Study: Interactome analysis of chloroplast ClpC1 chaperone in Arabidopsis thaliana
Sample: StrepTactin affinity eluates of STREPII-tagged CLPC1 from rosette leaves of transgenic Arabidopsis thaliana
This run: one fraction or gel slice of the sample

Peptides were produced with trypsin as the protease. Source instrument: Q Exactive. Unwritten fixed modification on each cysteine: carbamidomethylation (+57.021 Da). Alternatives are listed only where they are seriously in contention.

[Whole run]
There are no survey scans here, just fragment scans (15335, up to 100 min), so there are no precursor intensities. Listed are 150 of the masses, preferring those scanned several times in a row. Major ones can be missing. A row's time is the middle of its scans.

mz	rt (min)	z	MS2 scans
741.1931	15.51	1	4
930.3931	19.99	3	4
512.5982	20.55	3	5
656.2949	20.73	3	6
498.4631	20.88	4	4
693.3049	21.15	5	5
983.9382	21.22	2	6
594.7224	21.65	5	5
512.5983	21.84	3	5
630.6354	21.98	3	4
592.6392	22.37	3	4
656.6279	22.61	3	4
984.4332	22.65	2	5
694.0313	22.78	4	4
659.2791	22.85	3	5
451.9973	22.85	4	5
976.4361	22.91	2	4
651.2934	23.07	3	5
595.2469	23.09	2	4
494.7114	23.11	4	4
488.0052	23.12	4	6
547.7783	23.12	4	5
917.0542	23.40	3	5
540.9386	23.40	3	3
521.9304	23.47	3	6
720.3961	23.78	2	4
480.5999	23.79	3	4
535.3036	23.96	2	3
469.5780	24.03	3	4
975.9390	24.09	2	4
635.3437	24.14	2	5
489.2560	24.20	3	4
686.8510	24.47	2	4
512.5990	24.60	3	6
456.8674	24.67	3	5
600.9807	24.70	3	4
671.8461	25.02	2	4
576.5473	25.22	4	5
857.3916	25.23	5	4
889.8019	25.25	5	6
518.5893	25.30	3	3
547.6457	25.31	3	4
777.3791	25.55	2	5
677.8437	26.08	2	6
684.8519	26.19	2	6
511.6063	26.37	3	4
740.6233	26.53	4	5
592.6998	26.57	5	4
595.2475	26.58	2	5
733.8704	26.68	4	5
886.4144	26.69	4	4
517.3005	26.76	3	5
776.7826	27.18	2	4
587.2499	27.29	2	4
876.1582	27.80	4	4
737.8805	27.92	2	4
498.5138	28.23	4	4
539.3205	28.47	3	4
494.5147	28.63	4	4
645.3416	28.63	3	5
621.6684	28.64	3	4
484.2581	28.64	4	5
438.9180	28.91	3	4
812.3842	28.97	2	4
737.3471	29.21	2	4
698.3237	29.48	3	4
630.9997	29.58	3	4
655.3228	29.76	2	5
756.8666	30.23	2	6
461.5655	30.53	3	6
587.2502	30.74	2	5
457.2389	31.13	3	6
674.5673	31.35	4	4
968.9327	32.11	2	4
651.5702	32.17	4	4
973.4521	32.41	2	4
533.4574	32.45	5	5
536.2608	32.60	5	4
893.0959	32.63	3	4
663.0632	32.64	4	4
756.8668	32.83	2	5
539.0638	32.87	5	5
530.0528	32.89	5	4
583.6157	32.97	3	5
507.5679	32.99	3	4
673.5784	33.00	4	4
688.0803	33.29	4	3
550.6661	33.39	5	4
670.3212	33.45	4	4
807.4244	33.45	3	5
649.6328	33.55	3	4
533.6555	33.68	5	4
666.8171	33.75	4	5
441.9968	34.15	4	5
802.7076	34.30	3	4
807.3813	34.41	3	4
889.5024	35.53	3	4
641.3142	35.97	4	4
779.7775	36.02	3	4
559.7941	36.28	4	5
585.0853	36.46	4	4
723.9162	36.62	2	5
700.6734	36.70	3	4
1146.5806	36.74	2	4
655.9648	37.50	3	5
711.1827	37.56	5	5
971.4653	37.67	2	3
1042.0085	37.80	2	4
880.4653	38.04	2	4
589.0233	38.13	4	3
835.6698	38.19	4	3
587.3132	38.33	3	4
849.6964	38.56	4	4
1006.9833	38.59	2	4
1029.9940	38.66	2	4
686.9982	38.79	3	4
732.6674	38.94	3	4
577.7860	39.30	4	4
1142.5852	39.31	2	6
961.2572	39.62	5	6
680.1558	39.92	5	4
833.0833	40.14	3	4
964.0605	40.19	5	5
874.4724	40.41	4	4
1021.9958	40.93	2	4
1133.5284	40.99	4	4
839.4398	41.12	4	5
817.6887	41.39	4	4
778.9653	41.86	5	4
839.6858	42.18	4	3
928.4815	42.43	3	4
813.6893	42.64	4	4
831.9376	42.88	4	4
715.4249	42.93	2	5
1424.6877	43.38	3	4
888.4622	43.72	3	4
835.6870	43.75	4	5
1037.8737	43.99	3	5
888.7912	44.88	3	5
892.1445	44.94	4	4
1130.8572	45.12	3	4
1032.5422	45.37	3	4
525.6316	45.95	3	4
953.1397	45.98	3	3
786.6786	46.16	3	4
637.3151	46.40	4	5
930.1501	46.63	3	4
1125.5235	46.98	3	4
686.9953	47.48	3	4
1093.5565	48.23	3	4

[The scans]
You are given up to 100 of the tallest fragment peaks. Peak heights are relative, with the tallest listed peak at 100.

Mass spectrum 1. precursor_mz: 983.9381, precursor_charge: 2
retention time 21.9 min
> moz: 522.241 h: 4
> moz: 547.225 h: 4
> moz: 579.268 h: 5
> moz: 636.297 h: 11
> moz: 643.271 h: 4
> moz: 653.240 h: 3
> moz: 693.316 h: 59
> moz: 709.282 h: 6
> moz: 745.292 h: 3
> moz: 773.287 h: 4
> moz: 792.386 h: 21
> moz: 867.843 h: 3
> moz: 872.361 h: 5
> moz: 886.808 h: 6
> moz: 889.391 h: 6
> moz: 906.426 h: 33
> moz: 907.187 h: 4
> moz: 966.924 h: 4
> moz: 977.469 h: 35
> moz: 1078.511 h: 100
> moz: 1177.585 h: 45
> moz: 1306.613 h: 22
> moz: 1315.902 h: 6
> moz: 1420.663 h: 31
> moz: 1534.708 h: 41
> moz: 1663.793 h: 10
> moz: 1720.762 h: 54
Best match: M(ox)VGENNEVTANVGGGSSSNK
Assignment confidence: 0.90
Peak assignments: 579.268 y6, 636.297 y7, 693.316 y8, 792.386 y9, 906.426 y10, 977.469 y11, 1078.511 y12, 1177.585 y13, 1306.613 y14, 1420.663 y15, 1534.708 y16, 1720.762 y18, 547.225 b5, 889.391 y10-17, 773.287 b7-17, 872.361 b8-17

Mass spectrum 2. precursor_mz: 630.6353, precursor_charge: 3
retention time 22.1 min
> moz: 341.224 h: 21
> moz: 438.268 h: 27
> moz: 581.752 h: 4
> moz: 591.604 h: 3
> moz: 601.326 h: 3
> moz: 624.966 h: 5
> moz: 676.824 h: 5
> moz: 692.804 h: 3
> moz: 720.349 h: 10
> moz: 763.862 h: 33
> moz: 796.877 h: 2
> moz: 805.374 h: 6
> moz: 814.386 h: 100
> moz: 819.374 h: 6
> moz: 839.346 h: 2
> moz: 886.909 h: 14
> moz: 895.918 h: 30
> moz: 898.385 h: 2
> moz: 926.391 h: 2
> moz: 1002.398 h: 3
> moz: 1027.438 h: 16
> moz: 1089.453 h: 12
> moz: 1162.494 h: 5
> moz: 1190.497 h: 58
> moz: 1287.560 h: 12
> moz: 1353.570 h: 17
Best match: VYTSSTSYRDEYPPPK
Assignment confidence: 0.99
Peak assignments: 341.224 y3, 438.268 y4, 601.326 y5, 676.824 y11^2, 720.349 y12^2, 763.862 y13^2, 814.386 y14^2, 895.918 y15^2, 805.374 y14-18^2, 886.909 y15-18^2, 624.966 precursor-17^3

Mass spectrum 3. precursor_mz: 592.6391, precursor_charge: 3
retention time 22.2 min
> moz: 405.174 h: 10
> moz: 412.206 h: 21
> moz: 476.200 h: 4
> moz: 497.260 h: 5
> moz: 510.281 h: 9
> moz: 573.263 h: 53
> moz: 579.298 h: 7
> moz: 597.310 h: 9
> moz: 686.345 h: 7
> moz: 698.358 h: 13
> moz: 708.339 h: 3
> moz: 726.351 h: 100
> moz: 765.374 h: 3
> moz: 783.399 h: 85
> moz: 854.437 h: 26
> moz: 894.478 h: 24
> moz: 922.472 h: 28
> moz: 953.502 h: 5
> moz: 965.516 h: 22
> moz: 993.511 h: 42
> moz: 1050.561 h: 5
Best match: NRPAASEPVAPLPAN(deam)DR
Assignment confidence: 0.90
Peak assignments: 405.174 y3, 573.263 y5, 686.345 y6, 783.399 y7, 854.437 y8, 953.502 y9, 1050.561 y10, 510.281 b5, 597.310 b6, 726.351 b7, 412.206 b8^2, 922.472 b9, 993.511 b10, 497.260 b10^2, 579.298 b6-18, 708.339 b7-18, 698.358 a7, 894.478 a9, 965.516 a10

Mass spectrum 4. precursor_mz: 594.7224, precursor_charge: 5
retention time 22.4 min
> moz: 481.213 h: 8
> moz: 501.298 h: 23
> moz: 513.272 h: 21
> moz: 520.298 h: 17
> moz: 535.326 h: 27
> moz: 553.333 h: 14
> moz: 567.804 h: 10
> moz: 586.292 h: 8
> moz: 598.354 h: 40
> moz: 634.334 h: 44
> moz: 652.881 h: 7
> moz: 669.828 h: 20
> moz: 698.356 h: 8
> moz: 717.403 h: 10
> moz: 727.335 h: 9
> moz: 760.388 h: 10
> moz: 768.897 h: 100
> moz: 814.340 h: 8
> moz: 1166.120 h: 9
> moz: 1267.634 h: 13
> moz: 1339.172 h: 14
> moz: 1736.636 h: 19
Best match: EVKPVPTKPVTQEPTAPKEDEAPPKEK
Assignment confidence: 0.60
Not ruled out: something else, probability 0.40
Peak assignments: 501.298 y4, 598.354 y5, 634.334 y11^2, 768.897 y14^2, 553.333 b5, 652.881 b12^2, 717.403 b13^2, 760.388 y14-17^2, 535.326 b5-18

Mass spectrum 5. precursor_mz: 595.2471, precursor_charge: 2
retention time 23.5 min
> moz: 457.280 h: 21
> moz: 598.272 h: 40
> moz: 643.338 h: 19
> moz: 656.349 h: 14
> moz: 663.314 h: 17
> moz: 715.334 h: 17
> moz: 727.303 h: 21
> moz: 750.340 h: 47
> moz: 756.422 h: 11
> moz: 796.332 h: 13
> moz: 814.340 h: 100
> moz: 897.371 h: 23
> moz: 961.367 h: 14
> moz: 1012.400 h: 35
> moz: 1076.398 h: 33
Best match: LDM(ox)SEYMER
Assignment confidence: 0.99
Peak assignments: 598.272 y4, 727.303 y5, 814.340 y6, 961.367 y7, 1076.398 y8, 796.332 y6-18, 897.371 y7-64, 1012.400 y8-64

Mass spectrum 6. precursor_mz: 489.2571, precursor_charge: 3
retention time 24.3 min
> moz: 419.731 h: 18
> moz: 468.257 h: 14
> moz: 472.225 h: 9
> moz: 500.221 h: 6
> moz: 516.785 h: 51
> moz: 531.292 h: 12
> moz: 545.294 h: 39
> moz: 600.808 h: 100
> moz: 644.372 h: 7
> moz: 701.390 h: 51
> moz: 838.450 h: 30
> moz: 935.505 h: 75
Best match: TFQGPPHGIQVER
Assignment confidence: 0.99
Peak assignments: 531.292 y4, 644.372 y5, 701.390 y6, 838.450 y7, 419.731 y7^2, 935.505 y8, 468.257 y8^2, 516.785 y9^2, 545.294 y10^2, 600.808 y11-17^2

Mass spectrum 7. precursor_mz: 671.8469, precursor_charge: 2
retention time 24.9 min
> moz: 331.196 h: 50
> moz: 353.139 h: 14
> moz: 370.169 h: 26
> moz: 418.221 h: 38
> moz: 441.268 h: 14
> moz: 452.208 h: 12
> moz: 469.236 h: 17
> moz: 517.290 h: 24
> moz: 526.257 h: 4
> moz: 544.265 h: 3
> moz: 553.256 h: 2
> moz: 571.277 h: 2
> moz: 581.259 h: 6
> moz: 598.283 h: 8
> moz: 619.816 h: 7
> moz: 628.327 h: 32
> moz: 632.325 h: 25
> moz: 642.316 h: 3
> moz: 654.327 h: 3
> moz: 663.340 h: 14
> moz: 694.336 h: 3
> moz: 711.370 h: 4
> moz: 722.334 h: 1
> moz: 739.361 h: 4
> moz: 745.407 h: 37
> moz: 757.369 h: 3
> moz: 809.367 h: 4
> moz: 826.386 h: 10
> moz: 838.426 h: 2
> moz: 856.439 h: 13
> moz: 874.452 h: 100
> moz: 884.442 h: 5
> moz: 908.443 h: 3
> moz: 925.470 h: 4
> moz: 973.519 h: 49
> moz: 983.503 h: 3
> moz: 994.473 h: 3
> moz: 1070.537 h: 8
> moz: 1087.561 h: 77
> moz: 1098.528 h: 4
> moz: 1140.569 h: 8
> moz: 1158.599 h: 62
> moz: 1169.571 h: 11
Best match: SPANVEIDVSPSK
Assignment confidence: 0.99
Peak assignments: 331.196 y3, 517.290 y5, 632.325 y6, 745.407 y7, 874.452 y8, 973.519 y9, 1087.561 y10, 1158.599 y11, 628.327 y12^2, 370.169 b4, 469.236 b5, 598.283 b6, 711.370 b7, 826.386 b8, 925.470 b9, 856.439 y8-18, 1070.537 y10-17, 619.816 y12-17^2, 353.139 b4-17, 452.208 b5-17, 581.259 b6-17, 694.336 b7-17, 809.367 b8-17, 908.443 b9-17, 994.473 b10-18, 663.340 precursor-17^2

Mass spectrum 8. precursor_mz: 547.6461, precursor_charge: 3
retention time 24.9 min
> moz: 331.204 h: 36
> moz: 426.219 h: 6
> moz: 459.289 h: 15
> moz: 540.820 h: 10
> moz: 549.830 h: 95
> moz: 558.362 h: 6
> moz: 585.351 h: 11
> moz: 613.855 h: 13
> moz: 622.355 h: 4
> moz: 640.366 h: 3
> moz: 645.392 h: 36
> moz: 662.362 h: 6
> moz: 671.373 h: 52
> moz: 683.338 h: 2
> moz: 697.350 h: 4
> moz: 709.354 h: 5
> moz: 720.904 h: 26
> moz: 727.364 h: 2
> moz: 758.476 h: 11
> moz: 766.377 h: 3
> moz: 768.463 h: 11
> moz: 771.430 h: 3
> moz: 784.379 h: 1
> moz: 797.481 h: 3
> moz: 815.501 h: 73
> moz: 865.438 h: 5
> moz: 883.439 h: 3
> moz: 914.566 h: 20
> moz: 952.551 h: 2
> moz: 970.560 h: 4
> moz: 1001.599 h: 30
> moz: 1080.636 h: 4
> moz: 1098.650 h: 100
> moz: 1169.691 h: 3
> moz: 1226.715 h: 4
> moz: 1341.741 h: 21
Best match: VTVN(deam)GAPSVGISVKPSK
Assignment confidence: 0.99
Peak assignments: 459.289 y4, 558.362 y5, 645.392 y6, 758.476 y7, 815.501 y8, 914.566 y9, 1001.599 y10, 1098.650 y11, 549.830 y11^2, 1169.691 y12, 585.351 y12^2, 1226.715 y13, 613.855 y13^2, 1341.741 y14, 671.373 y14^2, 720.904 y15^2, 771.430 y16^2, 727.364 b8, 797.481 y8-18, 1080.636 y11-18, 540.820 y11-18^2, 662.362 y14-18^2, 709.354 b8-18, 865.438 b10-18

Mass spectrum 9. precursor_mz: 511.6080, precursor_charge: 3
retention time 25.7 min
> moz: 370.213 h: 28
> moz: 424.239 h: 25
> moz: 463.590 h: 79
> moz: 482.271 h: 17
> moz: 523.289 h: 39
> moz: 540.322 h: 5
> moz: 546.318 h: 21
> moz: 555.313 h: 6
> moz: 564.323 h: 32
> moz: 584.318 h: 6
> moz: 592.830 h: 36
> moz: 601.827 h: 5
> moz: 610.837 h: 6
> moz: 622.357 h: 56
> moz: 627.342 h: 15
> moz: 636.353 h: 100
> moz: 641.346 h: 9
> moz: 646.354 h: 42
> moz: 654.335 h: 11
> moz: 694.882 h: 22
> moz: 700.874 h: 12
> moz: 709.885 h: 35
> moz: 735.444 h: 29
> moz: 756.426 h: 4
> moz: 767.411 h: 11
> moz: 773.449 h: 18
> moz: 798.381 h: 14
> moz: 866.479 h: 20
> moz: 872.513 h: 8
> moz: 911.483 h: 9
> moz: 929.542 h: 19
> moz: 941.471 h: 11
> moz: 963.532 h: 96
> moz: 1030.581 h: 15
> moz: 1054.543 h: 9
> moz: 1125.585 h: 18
Best match: SGPAEKPMIVVNYK
Assignment confidence: 0.99
Peak assignments: 523.289 y4, 622.357 y5, 735.444 y6, 866.479 y7, 963.532 y8, 482.271 y8^2, 546.318 y9^2, 610.837 y10^2, 646.354 y11^2, 694.882 y12^2, 463.590 y12^3, 798.381 b8, 555.313 b11^2, 601.827 y10-18^2, 540.322 int(PMIVV)

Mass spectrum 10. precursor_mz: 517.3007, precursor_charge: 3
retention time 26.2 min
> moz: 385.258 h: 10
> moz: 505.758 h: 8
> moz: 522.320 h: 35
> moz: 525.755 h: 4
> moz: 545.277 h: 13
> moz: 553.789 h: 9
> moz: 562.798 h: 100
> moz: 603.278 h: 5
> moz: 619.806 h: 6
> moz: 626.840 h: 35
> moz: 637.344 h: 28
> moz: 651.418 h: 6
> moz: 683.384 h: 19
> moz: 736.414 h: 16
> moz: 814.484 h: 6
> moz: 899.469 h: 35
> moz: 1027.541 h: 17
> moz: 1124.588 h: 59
Best match: AIIKPQYVDHIPR
Assignment confidence: 0.99
Peak assignments: 385.258 y3, 522.320 y4, 637.344 y5, 736.414 y6, 899.469 y7, 1027.541 y8, 1124.588 y9, 562.798 y9^2, 626.840 y10^2, 683.384 y11^2, 651.418 b6, 814.484 b7, 505.758 y8-17^2, 553.789 y9-18^2, 603.278 int(PQYVD)

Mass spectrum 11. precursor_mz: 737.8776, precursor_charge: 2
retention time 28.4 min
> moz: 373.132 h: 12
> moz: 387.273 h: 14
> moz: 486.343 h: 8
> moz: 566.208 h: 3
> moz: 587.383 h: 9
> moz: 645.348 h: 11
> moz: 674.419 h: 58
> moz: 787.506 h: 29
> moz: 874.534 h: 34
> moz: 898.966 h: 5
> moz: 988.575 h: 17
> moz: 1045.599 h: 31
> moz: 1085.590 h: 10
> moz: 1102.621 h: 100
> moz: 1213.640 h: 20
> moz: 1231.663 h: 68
Best match: NEEGGNSISTVVLR
Assignment confidence: 0.99
Peak assignments: 387.273 y3, 486.343 y4, 587.383 y5, 674.419 y6, 787.506 y7, 874.534 y8, 988.575 y9, 1045.599 y10, 1102.621 y11, 1231.663 y12, 373.132 b3, 1085.590 y11-17, 1213.640 y12-18

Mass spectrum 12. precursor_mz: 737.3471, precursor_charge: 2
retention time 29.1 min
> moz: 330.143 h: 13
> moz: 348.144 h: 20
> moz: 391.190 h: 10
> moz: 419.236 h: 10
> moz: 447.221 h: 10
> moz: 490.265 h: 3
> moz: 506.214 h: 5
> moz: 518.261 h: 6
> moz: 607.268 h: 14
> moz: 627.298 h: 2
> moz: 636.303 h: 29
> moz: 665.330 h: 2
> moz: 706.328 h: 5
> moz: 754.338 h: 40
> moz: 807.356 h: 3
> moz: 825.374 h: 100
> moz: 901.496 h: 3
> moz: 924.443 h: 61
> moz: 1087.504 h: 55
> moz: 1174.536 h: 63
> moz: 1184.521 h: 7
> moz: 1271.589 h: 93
Best match: TTPSYVAFTDSER
Assignment confidence: 0.99
Peak assignments: 391.190 y3, 607.268 y5, 754.338 y6, 825.374 y7, 924.443 y8, 1087.504 y9, 1174.536 y10, 1271.589 y11, 636.303 y11^2, 807.356 y7-18, 627.298 y11-18^2, 447.221 int(PSYV), 518.261 int(PSYVA), 665.330 int(PSYVAF)

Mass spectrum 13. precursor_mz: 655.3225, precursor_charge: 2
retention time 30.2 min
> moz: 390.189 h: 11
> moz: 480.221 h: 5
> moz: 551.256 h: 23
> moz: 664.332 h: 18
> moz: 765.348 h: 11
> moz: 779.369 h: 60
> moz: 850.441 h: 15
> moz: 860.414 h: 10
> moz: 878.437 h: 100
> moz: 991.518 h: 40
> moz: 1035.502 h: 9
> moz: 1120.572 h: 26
Best match: LGEHNIDVLEGN
Assignment confidence: 0.99
Peak assignments: 551.256 b5, 664.332 b6, 779.369 b7, 390.189 b7^2, 878.437 b8, 991.518 b9, 1120.572 b10, 860.414 b8-18, 850.441 a8, 480.221 int(HNID)

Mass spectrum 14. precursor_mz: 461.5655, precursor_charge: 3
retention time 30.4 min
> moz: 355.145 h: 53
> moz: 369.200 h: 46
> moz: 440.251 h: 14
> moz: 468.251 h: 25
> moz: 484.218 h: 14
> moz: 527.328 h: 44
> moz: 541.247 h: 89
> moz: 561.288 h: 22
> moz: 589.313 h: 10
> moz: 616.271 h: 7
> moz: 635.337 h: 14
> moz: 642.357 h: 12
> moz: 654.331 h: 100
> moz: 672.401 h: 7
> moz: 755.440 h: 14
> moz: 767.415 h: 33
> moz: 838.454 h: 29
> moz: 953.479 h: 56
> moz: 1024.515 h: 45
Best match: NFPADAILGDGHR
Assignment confidence: 0.99
Peak assignments: 369.200 y3, 541.247 y5, 654.331 y6, 767.415 y7, 838.454 y8, 953.479 y9, 1024.515 y10, 561.288 y11^2, 616.271 b6

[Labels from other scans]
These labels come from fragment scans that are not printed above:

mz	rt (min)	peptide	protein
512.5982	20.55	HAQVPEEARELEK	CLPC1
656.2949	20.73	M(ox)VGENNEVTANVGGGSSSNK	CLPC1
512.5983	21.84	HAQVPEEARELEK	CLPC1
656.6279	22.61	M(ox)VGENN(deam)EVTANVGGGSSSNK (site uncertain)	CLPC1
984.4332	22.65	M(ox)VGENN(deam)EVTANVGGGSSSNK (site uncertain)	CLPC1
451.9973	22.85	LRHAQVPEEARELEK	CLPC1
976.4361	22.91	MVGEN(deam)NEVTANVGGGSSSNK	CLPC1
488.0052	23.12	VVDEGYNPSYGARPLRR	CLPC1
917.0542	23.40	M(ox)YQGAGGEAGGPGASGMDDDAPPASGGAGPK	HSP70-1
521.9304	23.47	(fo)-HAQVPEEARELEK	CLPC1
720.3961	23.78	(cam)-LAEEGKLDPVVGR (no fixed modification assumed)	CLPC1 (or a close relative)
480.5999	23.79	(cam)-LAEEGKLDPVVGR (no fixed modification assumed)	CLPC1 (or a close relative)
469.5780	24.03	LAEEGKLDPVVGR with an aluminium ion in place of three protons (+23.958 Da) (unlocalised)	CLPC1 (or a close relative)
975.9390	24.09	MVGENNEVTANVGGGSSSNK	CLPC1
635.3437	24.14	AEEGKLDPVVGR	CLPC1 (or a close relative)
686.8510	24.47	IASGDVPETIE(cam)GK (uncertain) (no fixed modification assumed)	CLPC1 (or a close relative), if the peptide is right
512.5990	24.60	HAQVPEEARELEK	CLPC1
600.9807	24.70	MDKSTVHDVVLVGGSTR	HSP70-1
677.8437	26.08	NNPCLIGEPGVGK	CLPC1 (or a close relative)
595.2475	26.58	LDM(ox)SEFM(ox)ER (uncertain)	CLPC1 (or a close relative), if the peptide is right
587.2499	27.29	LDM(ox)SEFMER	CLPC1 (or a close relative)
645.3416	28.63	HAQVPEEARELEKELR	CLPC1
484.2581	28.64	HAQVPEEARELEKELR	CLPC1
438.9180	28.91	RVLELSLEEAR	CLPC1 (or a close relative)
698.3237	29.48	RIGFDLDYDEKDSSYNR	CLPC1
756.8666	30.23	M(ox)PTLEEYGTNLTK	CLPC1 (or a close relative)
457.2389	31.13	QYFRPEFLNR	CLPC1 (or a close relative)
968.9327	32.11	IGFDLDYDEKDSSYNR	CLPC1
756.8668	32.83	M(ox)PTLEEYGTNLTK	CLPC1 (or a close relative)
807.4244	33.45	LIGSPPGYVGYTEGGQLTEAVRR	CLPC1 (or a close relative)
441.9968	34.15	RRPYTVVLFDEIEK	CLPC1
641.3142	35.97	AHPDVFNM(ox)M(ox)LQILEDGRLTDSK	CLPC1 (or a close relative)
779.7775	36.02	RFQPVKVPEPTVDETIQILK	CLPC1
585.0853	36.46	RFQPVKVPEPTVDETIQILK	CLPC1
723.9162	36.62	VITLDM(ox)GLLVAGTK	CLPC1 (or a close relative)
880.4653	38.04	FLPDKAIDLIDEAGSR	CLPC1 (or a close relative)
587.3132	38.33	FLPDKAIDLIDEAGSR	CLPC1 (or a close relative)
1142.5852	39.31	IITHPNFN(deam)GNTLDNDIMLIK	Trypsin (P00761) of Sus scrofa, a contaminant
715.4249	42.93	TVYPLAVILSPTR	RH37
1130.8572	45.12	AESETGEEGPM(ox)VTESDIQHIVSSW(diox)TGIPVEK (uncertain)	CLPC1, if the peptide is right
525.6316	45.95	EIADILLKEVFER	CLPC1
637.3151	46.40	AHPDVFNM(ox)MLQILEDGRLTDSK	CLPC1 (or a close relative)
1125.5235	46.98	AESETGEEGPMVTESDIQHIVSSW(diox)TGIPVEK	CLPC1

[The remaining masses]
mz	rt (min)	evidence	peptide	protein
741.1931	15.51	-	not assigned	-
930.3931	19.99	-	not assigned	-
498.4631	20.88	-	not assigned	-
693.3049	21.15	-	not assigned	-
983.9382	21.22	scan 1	M(ox)VGENNEVTANVGGGSSSNK	CLPC1
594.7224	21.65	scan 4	EVKPVPTKPVTQEPTAPKEDEAPPKEK (uncertain)	TIC62, if the peptide is right
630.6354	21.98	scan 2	VYTSSTSYRDEYPPPK	SKS4
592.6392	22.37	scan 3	NRPAASEPVAPLPAN(deam)DR	RH37
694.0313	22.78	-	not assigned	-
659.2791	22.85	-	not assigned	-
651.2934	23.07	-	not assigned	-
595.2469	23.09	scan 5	LDM(ox)SEYMER	CLPD
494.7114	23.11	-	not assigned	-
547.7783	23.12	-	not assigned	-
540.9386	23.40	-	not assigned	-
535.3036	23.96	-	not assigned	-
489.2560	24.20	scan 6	TFQGPPHGIQVER	rbcL
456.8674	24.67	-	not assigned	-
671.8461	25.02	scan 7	SPANVEIDVSPSK	SBT1.4
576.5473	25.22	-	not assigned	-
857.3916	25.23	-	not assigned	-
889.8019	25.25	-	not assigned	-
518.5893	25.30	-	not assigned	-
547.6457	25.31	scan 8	VTVN(deam)GAPSVGISVKPSK	SBT1.8
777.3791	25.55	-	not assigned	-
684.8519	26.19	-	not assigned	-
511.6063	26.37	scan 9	SGPAEKPMIVVNYK	HSP70-3
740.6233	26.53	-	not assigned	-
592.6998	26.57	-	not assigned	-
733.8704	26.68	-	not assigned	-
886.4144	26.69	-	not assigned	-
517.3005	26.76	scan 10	AIIKPQYVDHIPR	ABCE2
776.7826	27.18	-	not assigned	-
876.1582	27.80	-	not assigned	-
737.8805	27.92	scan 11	NEEGGNSISTVVLR	CCT8
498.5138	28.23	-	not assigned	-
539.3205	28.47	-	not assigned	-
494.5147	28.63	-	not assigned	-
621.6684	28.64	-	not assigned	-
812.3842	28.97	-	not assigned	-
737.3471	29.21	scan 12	TTPSYVAFTDSER	HSP70-1 (or a close relative)
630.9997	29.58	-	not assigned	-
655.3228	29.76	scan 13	LGEHNIDVLEGN	Trypsin (P00761) of Sus scrofa, a contaminant
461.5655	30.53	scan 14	NFPADAILGDGHR	SBT1.6
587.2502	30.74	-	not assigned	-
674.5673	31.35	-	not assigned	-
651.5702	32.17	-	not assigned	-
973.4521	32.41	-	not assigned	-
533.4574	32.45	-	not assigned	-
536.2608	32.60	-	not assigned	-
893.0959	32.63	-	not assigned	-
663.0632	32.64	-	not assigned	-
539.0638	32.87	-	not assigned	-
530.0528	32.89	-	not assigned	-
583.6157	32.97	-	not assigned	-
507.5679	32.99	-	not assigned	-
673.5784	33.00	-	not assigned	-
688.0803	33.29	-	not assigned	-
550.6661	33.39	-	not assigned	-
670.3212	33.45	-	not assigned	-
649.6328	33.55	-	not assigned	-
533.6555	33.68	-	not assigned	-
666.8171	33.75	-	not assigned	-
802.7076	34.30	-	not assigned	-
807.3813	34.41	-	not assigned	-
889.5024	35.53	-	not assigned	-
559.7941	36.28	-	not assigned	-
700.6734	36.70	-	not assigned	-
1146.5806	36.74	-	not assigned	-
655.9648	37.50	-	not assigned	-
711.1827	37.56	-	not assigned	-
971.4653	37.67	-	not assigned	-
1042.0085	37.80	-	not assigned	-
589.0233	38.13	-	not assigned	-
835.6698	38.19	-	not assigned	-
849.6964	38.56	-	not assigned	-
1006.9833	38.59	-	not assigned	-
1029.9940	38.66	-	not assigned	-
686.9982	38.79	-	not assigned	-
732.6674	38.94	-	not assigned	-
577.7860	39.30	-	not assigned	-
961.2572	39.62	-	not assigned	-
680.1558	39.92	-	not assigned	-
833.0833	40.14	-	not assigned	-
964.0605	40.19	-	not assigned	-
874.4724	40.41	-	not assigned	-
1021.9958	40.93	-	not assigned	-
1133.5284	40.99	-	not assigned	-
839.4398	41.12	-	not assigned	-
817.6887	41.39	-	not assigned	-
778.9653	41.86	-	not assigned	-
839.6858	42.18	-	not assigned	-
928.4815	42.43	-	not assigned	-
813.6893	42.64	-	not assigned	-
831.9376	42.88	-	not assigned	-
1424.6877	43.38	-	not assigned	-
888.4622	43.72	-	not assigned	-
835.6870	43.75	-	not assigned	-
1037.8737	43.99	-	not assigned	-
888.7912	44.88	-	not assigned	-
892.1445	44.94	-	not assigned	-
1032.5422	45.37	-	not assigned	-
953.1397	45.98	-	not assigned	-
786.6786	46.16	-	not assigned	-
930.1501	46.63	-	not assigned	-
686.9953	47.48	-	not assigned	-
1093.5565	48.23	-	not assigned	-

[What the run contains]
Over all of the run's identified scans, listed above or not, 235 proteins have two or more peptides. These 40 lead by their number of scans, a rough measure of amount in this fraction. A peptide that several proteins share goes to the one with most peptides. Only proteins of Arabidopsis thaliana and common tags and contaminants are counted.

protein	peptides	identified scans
Chaperone protein ClpC1, chloroplastic (CLPC1, Q9FI56)	138	1814
Trypsin (P00761, Sus scrofa), a common contaminant	21	161
Heat shock 70 kDa protein 1 (HSP70-1, P22953)	27	85
Heat shock 70 kDa protein 6, chloroplastic (HSP70-6, Q9STW6)	29	69
V-type proton ATPase catalytic subunit A (VHA-A, O23654)	30	55
DEAD-box ATP-dependent RNA helicase 37 (RH37, Q84W89)	20	50
ATP synthase subunit alpha, chloroplastic (atpA, P56757)	12	43
Subtilisin-like protease SBT1.4 (SBT1.4, Q9LVJ1)	13	42
Myrosinase 2 (TGG2, Q9C5C2)	20	40
Subtilisin-like protease SBT1.7 (SBT1.7, O65351)	18	36
Chaperonin 60 subunit alpha 1, chloroplastic (CPN60A1, P21238)	19	35
Chaperonin 60 subunit beta 1, chloroplastic (CPN60B1, P21240)	18	35
Subtilisin-like protease SBT1.6 (SBT1.6, O49607)	14	35
Transketolase-1, chloroplastic (TKL-1, Q8RWV0)	13	29
Asparagine synthetase [glutamine-hydrolyzing] 2 (ASN2, Q9LV77)	16	28
Chaperonin CPN60, mitochondrial (CPN60, P29197)	14	27
Heat shock 70 kDa protein 3 (HSP70-3, O65719)	11	27
Heat shock 70 kDa protein BIP1 (BIP1, Q9LKR3)	18	25
Ribulose bisphosphate carboxylase/oxygenase activase, chloroplastic (RCA, P10896)	11	25
Heat shock protein 90-5, chloroplastic (HSP90-5, Q9SIF2)	20	24
Subtilisin-like protease SBT1.8 (SBT1.8, Q9ZUF6)	15	24
At4g22010 (SKS4, O65449)	11	24
5-methyltetrahydropteroyltriglutamate--homocysteine methyltransferase 1 (MS1, O50008)	13	23
Keratin, type II cytoskeletal 1 (KRT1, P04264, Homo sapiens), a common contaminant	17	22
Ribulose bisphosphate carboxylase large chain (rbcL, O03042)	13	22
Heat shock 70 kDa protein 10, mitochondrial (HSP70-10, Q9LDZ0)	13	21
Myrosinase 1 (TGG1, P37702)	13	20
T-complex protein 1 subunit theta (CCT8, Q94K05)	13	20
Pyrophosphate--fructose 6-phosphate 1-phosphotransferase subunit alpha 1 (PFP-ALPHA1, Q9SYP2)	13	19
ABC transporter E family member 2 (ABCE2, Q8LPJ4)	9	18
Putative elongation factor TypA-like SVR3, chloroplastic (SVR3, F4K410)	10	17
T-complex protein 1 subunit epsilon (CCT5, O04450)	10	16
Heat shock 70 kDa protein 9, mitochondrial (HSP70-9, Q8GUM2)	8	16
2-isopropylmalate synthase 1, chloroplastic (IPMS1, Q9LPR4)	14	15
Elongation factor 2 (LOS1, Q9ASR1)	12	15
T-complex protein 1 subunit gamma (CCT3, Q84WV1)	12	14
Proline--tRNA ligase, cytoplasmic (At3g62120, Q9M1R2)	12	14
T-complex protein 1 subunit beta (CCT2, Q940P8)	10	14
Trifunctional UDP-glucose 4,6-dehydratase/UDP-4-keto-6-deoxy-D-glucose 3,5-epimerase/UDP-4-keto-L-rhamnose-reductase RHM1 (RHM1, Q9SYM5)	10	14
Keratin, type I cytoskeletal 9 (KRT9, P35527, Homo sapiens), a common contaminant	8	14